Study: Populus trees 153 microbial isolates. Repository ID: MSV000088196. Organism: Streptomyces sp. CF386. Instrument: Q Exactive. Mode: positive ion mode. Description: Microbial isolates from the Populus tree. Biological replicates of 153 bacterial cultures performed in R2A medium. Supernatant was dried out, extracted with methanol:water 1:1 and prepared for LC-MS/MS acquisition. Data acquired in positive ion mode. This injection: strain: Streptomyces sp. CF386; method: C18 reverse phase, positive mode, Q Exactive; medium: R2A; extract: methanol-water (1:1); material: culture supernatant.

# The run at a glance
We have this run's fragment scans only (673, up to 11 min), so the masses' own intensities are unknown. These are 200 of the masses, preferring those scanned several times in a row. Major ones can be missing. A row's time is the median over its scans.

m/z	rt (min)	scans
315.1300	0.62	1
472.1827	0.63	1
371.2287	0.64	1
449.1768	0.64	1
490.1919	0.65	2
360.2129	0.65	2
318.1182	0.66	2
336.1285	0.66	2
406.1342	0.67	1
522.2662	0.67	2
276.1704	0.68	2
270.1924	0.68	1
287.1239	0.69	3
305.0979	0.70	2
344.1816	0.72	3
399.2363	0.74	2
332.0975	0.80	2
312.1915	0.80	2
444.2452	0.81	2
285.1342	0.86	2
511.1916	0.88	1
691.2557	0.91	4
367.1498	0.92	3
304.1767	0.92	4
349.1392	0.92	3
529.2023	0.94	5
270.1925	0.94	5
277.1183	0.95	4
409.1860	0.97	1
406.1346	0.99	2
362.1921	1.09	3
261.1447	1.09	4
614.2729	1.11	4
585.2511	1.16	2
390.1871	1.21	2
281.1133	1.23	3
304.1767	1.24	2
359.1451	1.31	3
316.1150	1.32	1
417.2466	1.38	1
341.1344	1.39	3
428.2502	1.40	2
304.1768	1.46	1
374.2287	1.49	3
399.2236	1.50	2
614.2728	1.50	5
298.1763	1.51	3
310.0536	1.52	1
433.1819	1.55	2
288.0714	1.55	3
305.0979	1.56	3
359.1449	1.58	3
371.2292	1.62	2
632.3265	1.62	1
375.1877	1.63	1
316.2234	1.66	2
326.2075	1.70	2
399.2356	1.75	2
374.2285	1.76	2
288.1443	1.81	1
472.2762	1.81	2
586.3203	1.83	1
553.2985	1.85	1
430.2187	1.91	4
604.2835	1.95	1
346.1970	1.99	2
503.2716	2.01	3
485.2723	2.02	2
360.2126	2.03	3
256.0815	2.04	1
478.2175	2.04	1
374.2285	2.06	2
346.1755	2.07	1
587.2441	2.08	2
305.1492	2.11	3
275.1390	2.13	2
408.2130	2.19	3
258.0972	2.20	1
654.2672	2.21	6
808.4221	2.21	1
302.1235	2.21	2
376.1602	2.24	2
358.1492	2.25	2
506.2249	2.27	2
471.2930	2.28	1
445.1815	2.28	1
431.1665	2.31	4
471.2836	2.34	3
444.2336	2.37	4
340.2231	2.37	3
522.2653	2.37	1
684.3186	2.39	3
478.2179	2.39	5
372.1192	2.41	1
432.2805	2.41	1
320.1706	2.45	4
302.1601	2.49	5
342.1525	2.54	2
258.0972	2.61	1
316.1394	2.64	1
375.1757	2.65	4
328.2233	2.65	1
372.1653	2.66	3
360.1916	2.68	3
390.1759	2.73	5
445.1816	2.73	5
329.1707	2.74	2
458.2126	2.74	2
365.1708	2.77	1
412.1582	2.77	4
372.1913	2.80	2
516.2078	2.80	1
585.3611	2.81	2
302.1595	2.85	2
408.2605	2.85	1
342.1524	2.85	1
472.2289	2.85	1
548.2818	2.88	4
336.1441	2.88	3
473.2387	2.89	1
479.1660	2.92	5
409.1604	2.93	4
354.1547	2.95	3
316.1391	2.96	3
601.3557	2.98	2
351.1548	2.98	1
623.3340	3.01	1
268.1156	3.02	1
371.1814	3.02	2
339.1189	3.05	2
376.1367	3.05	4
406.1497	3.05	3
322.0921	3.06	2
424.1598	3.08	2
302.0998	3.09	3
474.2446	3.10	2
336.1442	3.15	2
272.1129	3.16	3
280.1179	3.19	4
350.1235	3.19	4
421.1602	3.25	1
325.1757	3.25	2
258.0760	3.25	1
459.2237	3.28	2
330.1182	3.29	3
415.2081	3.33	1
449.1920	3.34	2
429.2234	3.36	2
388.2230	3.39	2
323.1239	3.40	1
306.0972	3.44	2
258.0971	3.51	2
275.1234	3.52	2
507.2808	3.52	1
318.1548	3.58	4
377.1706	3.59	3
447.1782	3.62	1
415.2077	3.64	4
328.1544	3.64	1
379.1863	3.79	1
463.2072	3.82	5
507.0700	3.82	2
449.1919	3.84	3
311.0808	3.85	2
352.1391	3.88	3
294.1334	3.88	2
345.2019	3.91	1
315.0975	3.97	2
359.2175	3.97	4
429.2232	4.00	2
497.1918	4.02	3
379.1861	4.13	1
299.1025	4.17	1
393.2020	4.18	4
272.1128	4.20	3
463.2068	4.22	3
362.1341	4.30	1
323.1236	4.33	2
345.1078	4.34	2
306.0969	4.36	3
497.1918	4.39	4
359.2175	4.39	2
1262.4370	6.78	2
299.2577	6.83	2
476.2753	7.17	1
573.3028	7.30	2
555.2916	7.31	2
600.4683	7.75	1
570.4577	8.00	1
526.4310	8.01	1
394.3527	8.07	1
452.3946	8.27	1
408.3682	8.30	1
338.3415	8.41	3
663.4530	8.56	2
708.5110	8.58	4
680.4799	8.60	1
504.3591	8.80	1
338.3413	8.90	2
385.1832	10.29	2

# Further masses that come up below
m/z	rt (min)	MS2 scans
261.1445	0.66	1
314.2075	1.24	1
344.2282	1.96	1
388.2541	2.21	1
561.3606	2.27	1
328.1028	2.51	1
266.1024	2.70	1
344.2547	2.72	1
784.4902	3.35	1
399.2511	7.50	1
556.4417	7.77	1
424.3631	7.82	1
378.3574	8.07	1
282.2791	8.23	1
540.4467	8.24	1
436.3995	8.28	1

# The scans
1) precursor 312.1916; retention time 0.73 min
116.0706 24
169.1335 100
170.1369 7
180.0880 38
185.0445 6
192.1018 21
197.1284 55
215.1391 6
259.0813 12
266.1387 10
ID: [M+H]+ of C15H25N3O4; a weak lead is Pro-Val-Pro, CC(C)C(NC(=O)C1CCCN1)C(=O)N1CCCC1C(=O)O or something close to it.
Peaks: m/z 116.0706 C5H10NO2+ (C10H16N2O2 lost) | m/z 169.1335 C9H17N2O+ (C6H9NO3 lost) | m/z 192.1018 C11H14NO2+ (C4H12N2O2 lost) | m/z 197.1284 C10H17N2O2+ (C5H9NO2 lost) | m/z 215.1391 C10H19N2O3+ (C5H7NO lost) | m/z 266.1387 C14H20NO4+ (CH6N2 lost)
Candidates for C15H25N3O4 [M+H]+, with the chance of each: 40% Pro-Val-Pro, CC(C)C(NC(=O)C1CCCN1)C(=O)N1CCCC1C(=O)O | 11% Val-pro-pro, CC(C)C(N)C(=O)N1CCCC1C(=O)N1CCCC1C(=O)O | 49% none of these

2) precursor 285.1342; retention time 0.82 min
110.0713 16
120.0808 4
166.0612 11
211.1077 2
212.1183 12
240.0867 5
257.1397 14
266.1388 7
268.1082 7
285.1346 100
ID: [M+H]+ of C15H16N4O2; a weak lead is CYCLO(-HIS-PHE), O=C1NC(Cc2cnc[nH]2)C(=O)NC1Cc1ccccc1 or something close to it.
Peaks: m/z 110.0713 C5H8N3+ (C10H9NO2 lost) | m/z 120.0808 C8H10N+ (C7H7N3O2 lost) | m/z 166.0612 C7H8N3O2+ (C8H9N lost) | m/z 212.1183 C13H14N3+ (C2H3NO2 lost) | m/z 257.1397 C14H17N4O+ (CO lost) | m/z 268.1082 C15H14N3O2+ (NH3 lost) | m/z 285.1346 C15H17N4O2+ precursor

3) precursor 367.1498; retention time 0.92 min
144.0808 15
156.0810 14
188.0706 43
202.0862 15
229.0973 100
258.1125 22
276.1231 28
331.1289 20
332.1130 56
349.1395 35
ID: Likely 1-beta-D-Glucopyranosyl-L-tryptophan, NC(Cc1cn(C2OC(CO)C(O)C(O)C2O)c2ccccc12)C(=O)O or a close isomer (C17H22N2O7, [M+H]+).
Peaks: m/z 144.0808 C10H10N+ | m/z 156.0810 C11H10N+ | m/z 188.0706 C11H10NO2+ (C6H13NO5 lost) | m/z 202.0862 C12H12NO2+ (C5H11NO5 lost) | m/z 229.0973 C13H13N2O2+ (C4H10O5 lost) | m/z 258.1125 C15H16NO3+ (C2H7NO4 lost) | m/z 276.1231 C15H18NO4+ (C2H5NO3 lost) | m/z 331.1289 C17H19N2O5+ (2 H2O lost) | m/z 332.1130 C17H18NO6+ (H2O + NH3 lost) | m/z 349.1395 C17H21N2O6+ (H2O lost)

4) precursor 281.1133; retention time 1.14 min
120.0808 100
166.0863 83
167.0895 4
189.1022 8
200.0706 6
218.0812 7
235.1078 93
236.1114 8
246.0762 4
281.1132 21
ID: [M+H]+ of C13H16N2O5. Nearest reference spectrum Asp-Phe, NC(CC(=O)O)C(=O)NC(Cc1ccccc1)C(=O)O; the fit is partial, so an isomer is as likely.
Peaks: m/z 120.0808 C8H10N+ (C5H7NO5 lost) | m/z 166.0863 C9H12NO2+ (C4H5NO3 lost) | m/z 189.1022 C11H13N2O+ (C2H4O4 lost) | m/z 200.0706 C12H10NO2+ | m/z 218.0812 C12H12NO3+ (CH5NO2 lost) | m/z 235.1078 C12H15N2O3+ (CH2O2 lost) | m/z 246.0762 C13H12NO4+ (H2O + NH3 lost) | m/z 281.1132 C13H17N2O5+ precursor

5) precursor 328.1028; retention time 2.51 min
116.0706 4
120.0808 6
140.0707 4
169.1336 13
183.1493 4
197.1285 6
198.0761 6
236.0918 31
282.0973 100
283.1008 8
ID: Tentatively O=C(O)CCC(NC(Cc1ccc(O)c(O)c1)C(=O)O)C(=O)O (C14H17NO8, [M+H]+).
Peaks: m/z 120.0808 C8H10N+ | m/z 198.0761 C9H12NO4+ (C5H6O4 lost) | m/z 236.0918 C12H14NO4+ (C2H4O4 lost) | m/z 282.0973 C13H16NO6+ (CH2O2 lost)
Candidates for C14H17NO8 [M+H]+, with the chance of each: 51% O=C(O)CCC(NC(Cc1ccc(O)c(O)c1)C(=O)O)C(=O)O | 49% none of these

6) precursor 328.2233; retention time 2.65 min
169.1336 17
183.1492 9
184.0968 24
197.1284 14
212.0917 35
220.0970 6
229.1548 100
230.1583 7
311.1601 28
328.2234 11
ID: [M+H]+ of C16H29N3O4; a weak lead is CCC(C)C(NC(=O)C1CCCN1C(=O)C(N)C(C)C)C(=O)O or something close to it.
Peaks: m/z 169.1336 C9H17N2O+ (C7H13NO3 lost) | m/z 183.1492 C10H19N2O+ (C6H11NO3 lost) | m/z 184.0968 C9H14NO3+ (C7H16N2O lost) | m/z 197.1284 C10H17N2O2+ (C6H13NO2 lost) | m/z 212.0917 C10H14NO4+ (C6H16N2 lost) | m/z 229.1548 C11H21N2O3+ (C5H9NO lost) | m/z 328.2234 C16H30N3O4+ precursor

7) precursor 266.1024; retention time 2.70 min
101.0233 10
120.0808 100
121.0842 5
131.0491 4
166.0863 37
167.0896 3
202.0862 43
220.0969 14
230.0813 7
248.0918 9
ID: Likely N-succinyl-phenylalanine, O=C(O)CCC(=O)NC(Cc1ccccc1)C(=O)O (C13H15NO5, [M+H]+). Class: Carboxylic acids and derivatives.
Peaks: m/z 101.0233 C4H5O3+ (C9H11NO2 lost) | m/z 120.0808 C8H10N+ phenylalanine immonium | m/z 131.0491 C9H7O+ (C4H9NO4 lost) | m/z 166.0863 C9H12NO2+ (C4H4O3 lost) | m/z 202.0862 C12H12NO2+ (CH2O2 + H2O lost) | m/z 220.0969 C12H14NO3+ (CH2O2 lost) | m/z 230.0813 C13H12NO3+ (2 H2O lost) | m/z 248.0918 C13H14NO4+ (H2O lost)
Candidates for C13H15NO5 [M+H]+, with the chance of each: 74% N-succinyl-phenylalanine, O=C(O)CCC(=O)NC(Cc1ccccc1)C(=O)O | 26% none of these

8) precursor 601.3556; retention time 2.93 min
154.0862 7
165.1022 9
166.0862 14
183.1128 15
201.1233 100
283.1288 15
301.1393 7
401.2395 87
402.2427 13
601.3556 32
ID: deferrioxamine E, C27H48N6O9, [M+H]+, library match (level 2). SMILES O=C1CCC(=O)N(O)CCCCCNC(=O)CCC(=O)N(O)CCCCCNC(=O)CCC(=O)N(O)CCCCCN1.
Peaks: m/z 154.0862 C8H12NO2+ | m/z 165.1022 C9H13N2O+ | m/z 166.0862 C9H12NO2+ | m/z 183.1128 C9H15N2O2+ | m/z 201.1233 C9H17N2O3+ | m/z 283.1288 C13H19N2O5+ | m/z 301.1393 C13H21N2O6+ | m/z 401.2395 C18H33N4O6+ | m/z 601.3556 C27H49N6O9+ precursor

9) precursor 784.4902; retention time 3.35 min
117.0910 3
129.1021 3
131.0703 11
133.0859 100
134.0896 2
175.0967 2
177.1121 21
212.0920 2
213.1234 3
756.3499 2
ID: Tentatively HO-PEG17-OH, OCCOCCOCCOCCOCCOCCOCCOCCOCCOCCOCCOCCOCCOCCOCCOCCOCCO (C34H70O18, [M+NH4]+).
Peaks: m/z 131.0703 C6H11O3+ | m/z 133.0859 C6H13O3+ | m/z 177.1121 C8H17O4+
Candidates for C34H70O18 [M+NH4]+, with the chance of each: 56% HO-PEG17-OH, OCCOCCOCCOCCOCCOCCOCCOCCOCCOCCOCCOCCOCCOCCOCCOCCOCCO | 44% none of these

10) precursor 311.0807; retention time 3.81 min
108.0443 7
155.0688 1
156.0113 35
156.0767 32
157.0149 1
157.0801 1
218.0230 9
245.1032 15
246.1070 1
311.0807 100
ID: [M+H]+, C12H14N4O4S, O(C)c1nc(NS(=O)(=O)c2ccc(N)cc2)cc(OC)n1, Sulfadimethoxine [level 2] No standard was run, so an isomer is possible.
Peaks: m/z 108.0443 C6H6NO+ | m/z 156.0113 C6H6NO2S+ (C6H9N3O2 lost) | m/z 156.0767 C6H10N3O2+ (C6H5NO2S lost) | m/z 218.0230 C6H8N3O4S+ (C6H7N lost) | m/z 245.1032 C12H13N4O2+ (H2O2S lost) | m/z 311.0807 C12H15N4O4S+ precursor

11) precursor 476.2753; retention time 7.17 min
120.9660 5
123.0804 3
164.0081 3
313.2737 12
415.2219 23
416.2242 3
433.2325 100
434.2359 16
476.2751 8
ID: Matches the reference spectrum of LPE 16:0: C21H44NO7P, ion [M+Na]+. The spectrum gives chain length, not branching or attachment site.
Peaks: m/z 164.0081 C2H8NNaO4P+ | m/z 313.2737 C19H37O3+ (C2H7NNaO4P lost) | m/z 415.2219 C19H37NaO6P+ (C2H7NO lost) | m/z 433.2325 C19H39NaO7P+ (C2H5N lost) | m/z 476.2751 C21H44NNaO7P+ precursor

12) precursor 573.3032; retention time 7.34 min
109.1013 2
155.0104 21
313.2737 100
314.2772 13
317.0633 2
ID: Likely the lipid LPI 16:0 (C25H49O12P, [M+H]+).
Peaks: m/z 155.0104 C3H8O5P+ | m/z 313.2737 C19H37O3+

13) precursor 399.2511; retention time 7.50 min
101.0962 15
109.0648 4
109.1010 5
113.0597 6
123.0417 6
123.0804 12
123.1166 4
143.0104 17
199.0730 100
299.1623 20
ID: Likely Tri(butoxyethyl)phosphate, CCCCOCCOP(=O)(OCCOCCCC)OCCOCCCC (C18H39O7P, [M+H]+).
Peaks: m/z 101.0962 C6H13O+ | m/z 109.1010 C8H13+ | m/z 113.0597 C6H9O2+ | m/z 123.0804 C8H11O+ | m/z 123.1166 C9H15+ | m/z 143.0104 C2H8O5P+ | m/z 199.0730 C6H16O5P+ | m/z 299.1623 C12H28O6P+ (C6H12O lost)
Candidates for C18H39O7P [M+H]+, with the chance of each: 90% Tri(butoxyethyl)phosphate, CCCCOCCOP(=O)(OCCOCCCC)OCCOCCCC | 10% none of these

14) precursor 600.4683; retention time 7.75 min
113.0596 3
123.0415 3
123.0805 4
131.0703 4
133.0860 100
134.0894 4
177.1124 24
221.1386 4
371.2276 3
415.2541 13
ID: Likely Polidocanol, CCCCCCCCCCCCOCCOCCOCCOCCOCCOCCOCCOCCOCCO or a close isomer (C30H62O10, [M+NH4]+).
Peaks: m/z 123.0805 C8H11O+ | m/z 133.0860 C6H13O3+ | m/z 177.1124 C8H17O4+ | m/z 415.2541 C18H39O10+ (C12H27N lost)

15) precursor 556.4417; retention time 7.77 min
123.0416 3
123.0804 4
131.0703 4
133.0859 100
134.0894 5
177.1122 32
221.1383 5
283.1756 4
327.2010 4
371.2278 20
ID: [M+NH4]+ of C28H58O9; a weak lead is Octaethylene glycol monododecyl ether, CCCCCCCCCCCCOCCOCCOCCOCCOCCOCCOCCOCCO or something close to it. Class: Organooxygen compounds.
Peaks: m/z 133.0859 C6H13O3+ | m/z 177.1122 C8H17O4+ | m/z 221.1383 C10H21O5+ | m/z 283.1756 C12H27O7+ | m/z 327.2010 C14H31O8+ | m/z 371.2278 C16H35O9+ (C12H27N lost)

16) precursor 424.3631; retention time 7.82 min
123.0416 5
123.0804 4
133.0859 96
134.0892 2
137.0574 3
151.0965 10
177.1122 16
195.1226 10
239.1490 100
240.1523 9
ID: Likely Laureth-5, CCCCCCCCCCCCOCCOCCOCCOCCOCCO or a close isomer (C22H46O6, [M+NH4]+). Class: Organooxygen compounds.
Peaks: m/z 151.0965 C6H15O4+ | m/z 195.1226 C8H19O5+ | m/z 239.1490 C10H23O6+ (C12H27N lost)
Candidates for C22H46O6 [M+NH4]+, with the chance of each: 44% Laureth-5, CCCCCCCCCCCCOCCOCCOCCOCCOCCO | 17% CCCCCCCCCCC(C)OCCOCCOCCOCCOCCO | 4% CCCCCCCCCC(CC)OCCOCCOCCOCCOCCO | 3% CCCCCCCC(CCCC)OCCOCCOCCOCCOCCO | 32% none of these

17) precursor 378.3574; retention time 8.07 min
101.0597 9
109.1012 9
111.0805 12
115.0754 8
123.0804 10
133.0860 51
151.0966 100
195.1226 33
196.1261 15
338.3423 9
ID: [M+NH4]+ of C21H44O4; a weak lead is 2-[2-(2-pentadecoxyethoxy)ethoxy]ethanol, CCCCCCCCCCCCCCCOCCOCCOCCO or something close to it.
Peaks: m/z 101.0597 C5H9O2+ | m/z 109.1012 C8H13+ | m/z 111.0805 C7H11O+ | m/z 115.0754 C6H11O2+ | m/z 123.0804 C8H11O+ | m/z 151.0966 C6H15O4+

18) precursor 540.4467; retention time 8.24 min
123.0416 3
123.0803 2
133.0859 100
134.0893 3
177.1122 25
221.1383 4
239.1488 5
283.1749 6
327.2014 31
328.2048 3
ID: [M+NH4]+ of C28H58O8; a weak lead is CCCCCCCCCCCCCCOCCOCCOCCOCCOCCOCCOCCO or something close to it.
Peaks: m/z 239.1488 C10H23O6+ | m/z 283.1749 C12H27O7+ | m/z 327.2014 C14H31O8+

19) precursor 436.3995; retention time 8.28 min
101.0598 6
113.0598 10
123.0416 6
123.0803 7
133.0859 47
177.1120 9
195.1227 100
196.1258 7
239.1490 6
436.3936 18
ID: [M+NH4]+ of C24H50O5; a weak lead is 2-[2-[2-(2-hexadecoxyethoxy)ethoxy]ethoxy]ethanol, CCCCCCCCCCCCCCCCOCCOCCOCCOCCO or something close to it.
Peaks: m/z 101.0598 C5H9O2+ | m/z 113.0598 C6H9O2+ | m/z 123.0803 C8H11O+ | m/z 195.1227 C8H19O5+

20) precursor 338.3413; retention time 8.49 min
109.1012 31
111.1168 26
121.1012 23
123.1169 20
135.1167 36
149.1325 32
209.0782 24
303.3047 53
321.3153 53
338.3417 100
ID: Level 3: C22H43NO | [M+H]+ | FA 22:1 amide or isomer. Double-bond position and branching are not determined.
Peaks: m/z 109.1012 C8H13+ | m/z 111.1168 C8H15+ | m/z 121.1012 C9H13+ | m/z 123.1169 C9H15+ | m/z 135.1167 C10H15+ | m/z 149.1325 C11H17+ | m/z 303.3047 C22H39+ (H2O + NH3 lost) | m/z 321.3153 C22H41O+ (NH3 lost) | m/z 338.3417 C22H44NO+ precursor

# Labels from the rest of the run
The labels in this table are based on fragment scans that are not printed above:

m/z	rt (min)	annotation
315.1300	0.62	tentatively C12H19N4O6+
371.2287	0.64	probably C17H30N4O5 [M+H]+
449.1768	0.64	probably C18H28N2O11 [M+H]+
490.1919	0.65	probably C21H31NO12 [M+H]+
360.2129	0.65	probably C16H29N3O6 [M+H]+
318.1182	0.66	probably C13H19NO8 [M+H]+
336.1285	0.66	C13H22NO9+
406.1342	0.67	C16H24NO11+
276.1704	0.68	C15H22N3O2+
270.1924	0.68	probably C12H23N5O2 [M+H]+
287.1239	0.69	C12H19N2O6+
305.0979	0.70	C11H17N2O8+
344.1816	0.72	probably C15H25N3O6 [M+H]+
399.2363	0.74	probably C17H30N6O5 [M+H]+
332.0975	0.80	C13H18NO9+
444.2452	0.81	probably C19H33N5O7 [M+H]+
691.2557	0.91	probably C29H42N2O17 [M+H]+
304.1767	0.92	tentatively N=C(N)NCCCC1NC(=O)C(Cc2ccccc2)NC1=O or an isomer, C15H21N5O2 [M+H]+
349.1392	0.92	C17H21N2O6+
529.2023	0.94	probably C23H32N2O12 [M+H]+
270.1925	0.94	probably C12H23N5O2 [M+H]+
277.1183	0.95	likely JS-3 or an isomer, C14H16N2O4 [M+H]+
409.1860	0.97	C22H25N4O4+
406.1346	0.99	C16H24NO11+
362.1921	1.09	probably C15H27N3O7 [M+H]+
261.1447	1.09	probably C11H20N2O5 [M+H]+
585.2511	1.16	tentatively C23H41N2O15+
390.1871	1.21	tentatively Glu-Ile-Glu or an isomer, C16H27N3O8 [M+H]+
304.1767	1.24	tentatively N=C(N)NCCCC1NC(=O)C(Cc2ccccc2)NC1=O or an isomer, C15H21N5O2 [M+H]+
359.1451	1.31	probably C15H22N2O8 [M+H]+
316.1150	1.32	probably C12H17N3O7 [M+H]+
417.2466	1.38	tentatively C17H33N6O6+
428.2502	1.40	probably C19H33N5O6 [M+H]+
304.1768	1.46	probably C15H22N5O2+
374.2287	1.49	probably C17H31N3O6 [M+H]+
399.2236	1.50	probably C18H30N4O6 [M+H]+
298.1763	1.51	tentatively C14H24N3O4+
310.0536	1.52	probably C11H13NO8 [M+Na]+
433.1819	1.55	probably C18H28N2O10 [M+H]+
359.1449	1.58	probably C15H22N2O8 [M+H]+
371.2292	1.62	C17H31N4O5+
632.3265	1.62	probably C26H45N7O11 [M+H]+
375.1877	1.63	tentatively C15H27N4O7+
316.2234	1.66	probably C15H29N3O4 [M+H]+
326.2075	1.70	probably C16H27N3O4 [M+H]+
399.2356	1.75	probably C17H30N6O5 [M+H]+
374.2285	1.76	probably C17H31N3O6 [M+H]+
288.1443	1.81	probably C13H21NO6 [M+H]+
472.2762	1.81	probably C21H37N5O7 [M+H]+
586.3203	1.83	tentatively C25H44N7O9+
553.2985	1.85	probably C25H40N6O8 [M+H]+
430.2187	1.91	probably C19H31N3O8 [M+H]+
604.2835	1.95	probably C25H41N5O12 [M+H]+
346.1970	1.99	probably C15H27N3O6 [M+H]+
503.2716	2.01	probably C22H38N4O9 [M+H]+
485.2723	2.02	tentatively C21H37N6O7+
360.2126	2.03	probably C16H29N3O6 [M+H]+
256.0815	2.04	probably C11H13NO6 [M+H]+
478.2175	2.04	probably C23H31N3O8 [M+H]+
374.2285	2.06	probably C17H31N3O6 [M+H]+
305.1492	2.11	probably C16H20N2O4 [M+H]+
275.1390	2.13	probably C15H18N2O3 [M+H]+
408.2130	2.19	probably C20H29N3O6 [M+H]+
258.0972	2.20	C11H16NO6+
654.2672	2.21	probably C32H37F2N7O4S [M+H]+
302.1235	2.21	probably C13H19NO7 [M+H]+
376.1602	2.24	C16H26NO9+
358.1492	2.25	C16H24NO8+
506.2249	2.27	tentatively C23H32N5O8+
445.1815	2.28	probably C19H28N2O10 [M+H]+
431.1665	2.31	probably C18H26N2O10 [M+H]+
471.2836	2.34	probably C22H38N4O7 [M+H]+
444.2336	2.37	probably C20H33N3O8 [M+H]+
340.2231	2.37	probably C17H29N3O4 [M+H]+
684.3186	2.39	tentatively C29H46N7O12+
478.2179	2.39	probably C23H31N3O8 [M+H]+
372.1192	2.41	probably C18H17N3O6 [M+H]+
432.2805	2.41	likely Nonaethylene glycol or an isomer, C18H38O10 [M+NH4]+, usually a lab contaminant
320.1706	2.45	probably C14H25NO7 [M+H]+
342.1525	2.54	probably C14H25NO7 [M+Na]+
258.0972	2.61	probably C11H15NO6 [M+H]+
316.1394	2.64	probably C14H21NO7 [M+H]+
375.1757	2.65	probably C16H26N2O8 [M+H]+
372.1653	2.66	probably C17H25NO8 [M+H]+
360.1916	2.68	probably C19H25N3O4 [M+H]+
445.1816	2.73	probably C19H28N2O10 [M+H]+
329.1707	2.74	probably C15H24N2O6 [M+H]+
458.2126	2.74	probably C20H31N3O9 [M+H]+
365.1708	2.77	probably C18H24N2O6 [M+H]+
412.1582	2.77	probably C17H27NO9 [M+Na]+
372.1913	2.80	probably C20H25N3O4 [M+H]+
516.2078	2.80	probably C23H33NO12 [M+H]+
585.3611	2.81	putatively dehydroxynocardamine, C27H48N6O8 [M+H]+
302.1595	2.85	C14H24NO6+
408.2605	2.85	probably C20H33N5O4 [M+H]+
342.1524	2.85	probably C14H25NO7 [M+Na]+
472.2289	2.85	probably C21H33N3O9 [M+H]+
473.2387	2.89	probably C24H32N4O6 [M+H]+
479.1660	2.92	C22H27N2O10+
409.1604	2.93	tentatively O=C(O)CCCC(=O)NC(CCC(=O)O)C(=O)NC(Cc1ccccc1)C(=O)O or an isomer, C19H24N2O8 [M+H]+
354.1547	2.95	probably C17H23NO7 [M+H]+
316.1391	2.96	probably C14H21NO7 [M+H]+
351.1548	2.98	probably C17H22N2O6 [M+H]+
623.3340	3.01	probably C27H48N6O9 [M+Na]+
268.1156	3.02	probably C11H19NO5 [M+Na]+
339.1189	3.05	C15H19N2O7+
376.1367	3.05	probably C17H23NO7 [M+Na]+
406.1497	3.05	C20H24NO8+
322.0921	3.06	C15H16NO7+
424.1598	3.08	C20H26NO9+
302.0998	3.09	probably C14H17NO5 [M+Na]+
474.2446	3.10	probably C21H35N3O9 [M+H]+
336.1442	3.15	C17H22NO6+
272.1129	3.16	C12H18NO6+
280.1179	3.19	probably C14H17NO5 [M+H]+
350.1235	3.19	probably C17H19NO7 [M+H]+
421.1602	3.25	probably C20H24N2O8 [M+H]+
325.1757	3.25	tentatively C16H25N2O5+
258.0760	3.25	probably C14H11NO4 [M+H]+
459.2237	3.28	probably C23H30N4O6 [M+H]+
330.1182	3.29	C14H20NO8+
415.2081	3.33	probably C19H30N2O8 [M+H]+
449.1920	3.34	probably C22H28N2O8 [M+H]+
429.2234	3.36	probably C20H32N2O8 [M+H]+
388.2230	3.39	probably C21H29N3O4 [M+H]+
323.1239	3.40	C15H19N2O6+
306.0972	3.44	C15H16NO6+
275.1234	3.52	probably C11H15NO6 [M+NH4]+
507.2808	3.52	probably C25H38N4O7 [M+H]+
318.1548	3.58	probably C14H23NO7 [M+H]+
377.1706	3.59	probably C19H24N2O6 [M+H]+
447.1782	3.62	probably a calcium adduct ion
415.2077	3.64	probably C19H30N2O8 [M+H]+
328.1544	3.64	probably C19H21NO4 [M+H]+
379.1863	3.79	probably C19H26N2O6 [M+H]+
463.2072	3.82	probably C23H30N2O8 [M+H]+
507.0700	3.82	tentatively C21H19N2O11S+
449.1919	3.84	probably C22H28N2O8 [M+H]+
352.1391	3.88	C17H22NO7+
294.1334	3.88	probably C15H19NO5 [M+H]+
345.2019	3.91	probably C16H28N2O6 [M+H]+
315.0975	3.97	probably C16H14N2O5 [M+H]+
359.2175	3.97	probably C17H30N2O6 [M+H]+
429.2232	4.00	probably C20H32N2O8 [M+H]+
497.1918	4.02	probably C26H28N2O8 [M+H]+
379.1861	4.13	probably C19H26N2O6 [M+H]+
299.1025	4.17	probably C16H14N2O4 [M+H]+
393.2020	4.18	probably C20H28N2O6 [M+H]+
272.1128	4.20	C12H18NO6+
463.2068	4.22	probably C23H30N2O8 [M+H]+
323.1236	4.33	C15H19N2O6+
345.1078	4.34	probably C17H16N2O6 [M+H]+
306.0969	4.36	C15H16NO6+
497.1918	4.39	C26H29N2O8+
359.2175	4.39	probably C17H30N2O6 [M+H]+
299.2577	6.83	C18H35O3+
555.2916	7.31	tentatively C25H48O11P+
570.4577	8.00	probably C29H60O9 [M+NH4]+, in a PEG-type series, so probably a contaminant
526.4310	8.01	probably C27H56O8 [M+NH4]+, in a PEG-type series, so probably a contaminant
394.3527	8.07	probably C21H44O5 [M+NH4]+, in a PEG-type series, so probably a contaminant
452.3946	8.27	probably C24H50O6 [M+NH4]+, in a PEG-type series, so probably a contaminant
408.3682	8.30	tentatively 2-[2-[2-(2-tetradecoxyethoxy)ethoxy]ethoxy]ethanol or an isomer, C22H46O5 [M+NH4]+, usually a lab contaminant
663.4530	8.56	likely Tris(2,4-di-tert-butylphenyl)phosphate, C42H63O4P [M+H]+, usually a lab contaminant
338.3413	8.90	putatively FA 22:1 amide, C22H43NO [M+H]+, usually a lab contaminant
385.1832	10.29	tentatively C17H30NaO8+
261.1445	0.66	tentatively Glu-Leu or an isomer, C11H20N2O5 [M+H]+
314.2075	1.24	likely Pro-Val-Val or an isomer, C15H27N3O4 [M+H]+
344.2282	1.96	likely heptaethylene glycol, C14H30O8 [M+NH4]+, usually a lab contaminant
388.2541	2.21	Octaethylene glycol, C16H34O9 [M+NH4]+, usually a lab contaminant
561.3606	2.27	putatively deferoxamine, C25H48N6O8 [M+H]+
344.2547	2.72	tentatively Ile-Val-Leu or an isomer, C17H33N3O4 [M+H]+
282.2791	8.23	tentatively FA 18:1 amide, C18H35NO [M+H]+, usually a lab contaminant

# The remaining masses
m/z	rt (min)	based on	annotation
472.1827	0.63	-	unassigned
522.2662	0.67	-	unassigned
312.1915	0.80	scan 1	tentatively Pro-Val-Pro or an isomer, C15H25N3O4 [M+H]+
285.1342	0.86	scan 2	tentatively CYCLO(-HIS-PHE) or an isomer, C15H16N4O2 [M+H]+
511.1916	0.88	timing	probably [M+H-H2O]+ of the molecule that gives 529.2023 (C23H32N2O12)
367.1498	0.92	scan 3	likely 1-beta-D-Glucopyranosyl-L-tryptophan or an isomer, C17H22N2O7 [M+H]+
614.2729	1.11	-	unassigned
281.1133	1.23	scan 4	tentatively Asp-Phe or an isomer, C13H16N2O5 [M+H]+
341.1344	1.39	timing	probably [M+H-H2O]+ of the molecule that gives 359.1451 (C15H22N2O8)
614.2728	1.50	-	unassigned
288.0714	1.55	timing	probably [M+H]+ of the molecule that gives 310.0536 (C11H13NO8)
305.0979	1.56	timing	probably [M+NH4]+ of the molecule that gives 310.0536 (C11H13NO8)
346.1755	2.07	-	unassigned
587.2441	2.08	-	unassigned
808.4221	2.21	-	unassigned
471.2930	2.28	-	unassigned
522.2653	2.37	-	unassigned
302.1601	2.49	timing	probably [M+H-H2O]+ of the molecule that gives 320.1706 (C14H25NO7)
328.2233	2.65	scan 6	tentatively CCC(C)C(NC(=O)C1CCCN1C(=O)C(N)C(C)C)C(=O)O or an isomer, C16H29N3O4 [M+H]+
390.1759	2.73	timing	probably [M+H]+ of the molecule that gives 412.1582 (C17H27NO9)
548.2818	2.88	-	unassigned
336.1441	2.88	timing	probably [M+H-H2O]+ of the molecule that gives 354.1547 (C17H23NO7)
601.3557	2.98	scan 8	putatively deferrioxamine E, C27H48N6O9 [M+H]+
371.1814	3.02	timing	probably [M+NH4]+ of the molecule that gives 354.1547 (C17H23NO7)
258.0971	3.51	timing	probably [M+H]+ of the molecule that gives 275.1234 (C11H15NO6)
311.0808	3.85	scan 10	putatively Sulfadimethoxine, C12H14N4O4S [M+H]+, often an added standard
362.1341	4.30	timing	probably [M+NH4]+ of the molecule that gives 345.1078 (C17H16N2O6)
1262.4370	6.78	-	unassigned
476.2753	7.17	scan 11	putatively LPE 16:0, C21H44NO7P [M+Na]+
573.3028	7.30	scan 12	likely LPI 16:0, C25H49O12P [M+H]+
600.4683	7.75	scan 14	likely Polidocanol or an isomer, C30H62O10 [M+NH4]+, usually a lab contaminant
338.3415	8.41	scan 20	tentatively FA 22:1 amide or an isomer, C22H43NO [M+H]+, usually a lab contaminant
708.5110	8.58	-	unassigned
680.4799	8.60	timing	probably [M+NH4]+ of the molecule that gives 663.4530 (likely Tris(2,4-di-tert-butylphenyl)phosphate), usually a lab contaminant
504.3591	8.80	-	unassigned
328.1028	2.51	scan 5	tentatively O=C(O)CCC(NC(Cc1ccc(O)c(O)c1)C(=O)O)C(=O)O, C14H17NO8 [M+H]+
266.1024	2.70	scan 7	likely N-succinyl-phenylalanine, C13H15NO5 [M+H]+
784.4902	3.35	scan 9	tentatively HO-PEG17-OH, C34H70O18 [M+NH4]+, usually a lab contaminant
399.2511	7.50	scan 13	likely Tri(butoxyethyl)phosphate, C18H39O7P [M+H]+, usually a lab contaminant
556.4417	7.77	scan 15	tentatively Octaethylene glycol monododecyl ether or an isomer, C28H58O9 [M+NH4]+, usually a lab contaminant
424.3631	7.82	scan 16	likely Laureth-5 or an isomer, C22H46O6 [M+NH4]+, usually a lab contaminant
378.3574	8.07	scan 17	tentatively 2-[2-(2-pentadecoxyethoxy)ethoxy]ethanol or an isomer, C21H44O4 [M+NH4]+, usually a lab contaminant
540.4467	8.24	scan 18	tentatively CCCCCCCCCCCCCCOCCOCCOCCOCCOCCOCCOCCO or an isomer, C28H58O8 [M+NH4]+, usually a lab contaminant
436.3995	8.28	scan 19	tentatively 2-[2-[2-(2-hexadecoxyethoxy)ethoxy]ethoxy]ethanol or an isomer, C24H50O5 [M+NH4]+, usually a lab contaminant

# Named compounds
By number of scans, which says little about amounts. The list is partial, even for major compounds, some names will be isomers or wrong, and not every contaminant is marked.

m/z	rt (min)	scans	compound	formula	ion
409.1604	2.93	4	tentatively O=C(O)CCCC(=O)NC(CCC(=O)O)C(=O)NC(Cc1ccccc1)C(=O)O or an isomer	C19H24N2O8	[M+H]+
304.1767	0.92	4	tentatively N=C(N)NCCCC1NC(=O)C(Cc2ccccc2)NC1=O or an isomer	C15H21N5O2	[M+H]+
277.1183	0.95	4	likely JS-3 or an isomer	C14H16N2O4	[M+H]+
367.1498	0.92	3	likely 1-beta-D-Glucopyranosyl-L-tryptophan or an isomer	C17H22N2O7	[M+H]+
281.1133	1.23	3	tentatively Asp-Phe or an isomer	C13H16N2O5	[M+H]+
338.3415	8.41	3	tentatively FA 22:1 amide or an isomer, usually a lab contaminant	C22H43NO	[M+H]+
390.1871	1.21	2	tentatively Glu-Ile-Glu or an isomer	C16H27N3O8	[M+H]+
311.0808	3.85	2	putatively Sulfadimethoxine, often an added standard	C12H14N4O4S	[M+H]+
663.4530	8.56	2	likely Tris(2,4-di-tert-butylphenyl)phosphate, usually a lab contaminant	C42H63O4P	[M+H]+
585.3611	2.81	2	putatively dehydroxynocardamine	C27H48N6O8	[M+H]+
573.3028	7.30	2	likely LPI 16:0	C25H49O12P	[M+H]+
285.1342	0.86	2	tentatively CYCLO(-HIS-PHE) or an isomer	C15H16N4O2	[M+H]+
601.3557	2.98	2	putatively deferrioxamine E	C27H48N6O9	[M+H]+
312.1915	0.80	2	tentatively Pro-Val-Pro or an isomer	C15H25N3O4	[M+H]+
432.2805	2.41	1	likely Nonaethylene glycol or an isomer, usually a lab contaminant	C18H38O10	[M+NH4]+
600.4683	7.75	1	likely Polidocanol or an isomer, usually a lab contaminant	C30H62O10	[M+NH4]+
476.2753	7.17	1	putatively LPE 16:0	C21H44NO7P	[M+Na]+
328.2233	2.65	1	tentatively CCC(C)C(NC(=O)C1CCCN1C(=O)C(N)C(C)C)C(=O)O or an isomer	C16H29N3O4	[M+H]+
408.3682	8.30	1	tentatively 2-[2-[2-(2-tetradecoxyethoxy)ethoxy]ethoxy]ethanol or an isomer, usually a lab contaminant	C22H46O5	[M+NH4]+
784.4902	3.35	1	tentatively HO-PEG17-OH, usually a lab contaminant	C34H70O18	[M+NH4]+
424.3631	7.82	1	likely Laureth-5 or an isomer, usually a lab contaminant	C22H46O6	[M+NH4]+
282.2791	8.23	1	tentatively FA 18:1 amide, usually a lab contaminant	C18H35NO	[M+H]+
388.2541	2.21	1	Octaethylene glycol, usually a lab contaminant	C16H34O9	[M+NH4]+
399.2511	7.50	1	likely Tri(butoxyethyl)phosphate, usually a lab contaminant	C18H39O7P	[M+H]+
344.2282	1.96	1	likely heptaethylene glycol, usually a lab contaminant	C14H30O8	[M+NH4]+
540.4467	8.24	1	tentatively CCCCCCCCCCCCCCOCCOCCOCCOCCOCCOCCOCCO or an isomer, usually a lab contaminant	C28H58O8	[M+NH4]+
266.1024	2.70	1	likely N-succinyl-phenylalanine	C13H15NO5	[M+H]+
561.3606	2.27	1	putatively deferoxamine	C25H48N6O8	[M+H]+
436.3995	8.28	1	tentatively 2-[2-[2-(2-hexadecoxyethoxy)ethoxy]ethoxy]ethanol or an isomer, usually a lab contaminant	C24H50O5	[M+NH4]+
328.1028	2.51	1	tentatively O=C(O)CCC(NC(Cc1ccc(O)c(O)c1)C(=O)O)C(=O)O	C14H17NO8	[M+H]+
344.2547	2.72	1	tentatively Ile-Val-Leu or an isomer	C17H33N3O4	[M+H]+
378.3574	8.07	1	tentatively 2-[2-(2-pentadecoxyethoxy)ethoxy]ethanol or an isomer, usually a lab contaminant	C21H44O4	[M+NH4]+
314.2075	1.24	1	likely Pro-Val-Val or an isomer	C15H27N3O4	[M+H]+
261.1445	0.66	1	tentatively Glu-Leu or an isomer	C11H20N2O5	[M+H]+
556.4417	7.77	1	tentatively Octaethylene glycol monododecyl ether or an isomer, usually a lab contaminant	C28H58O9	[M+NH4]+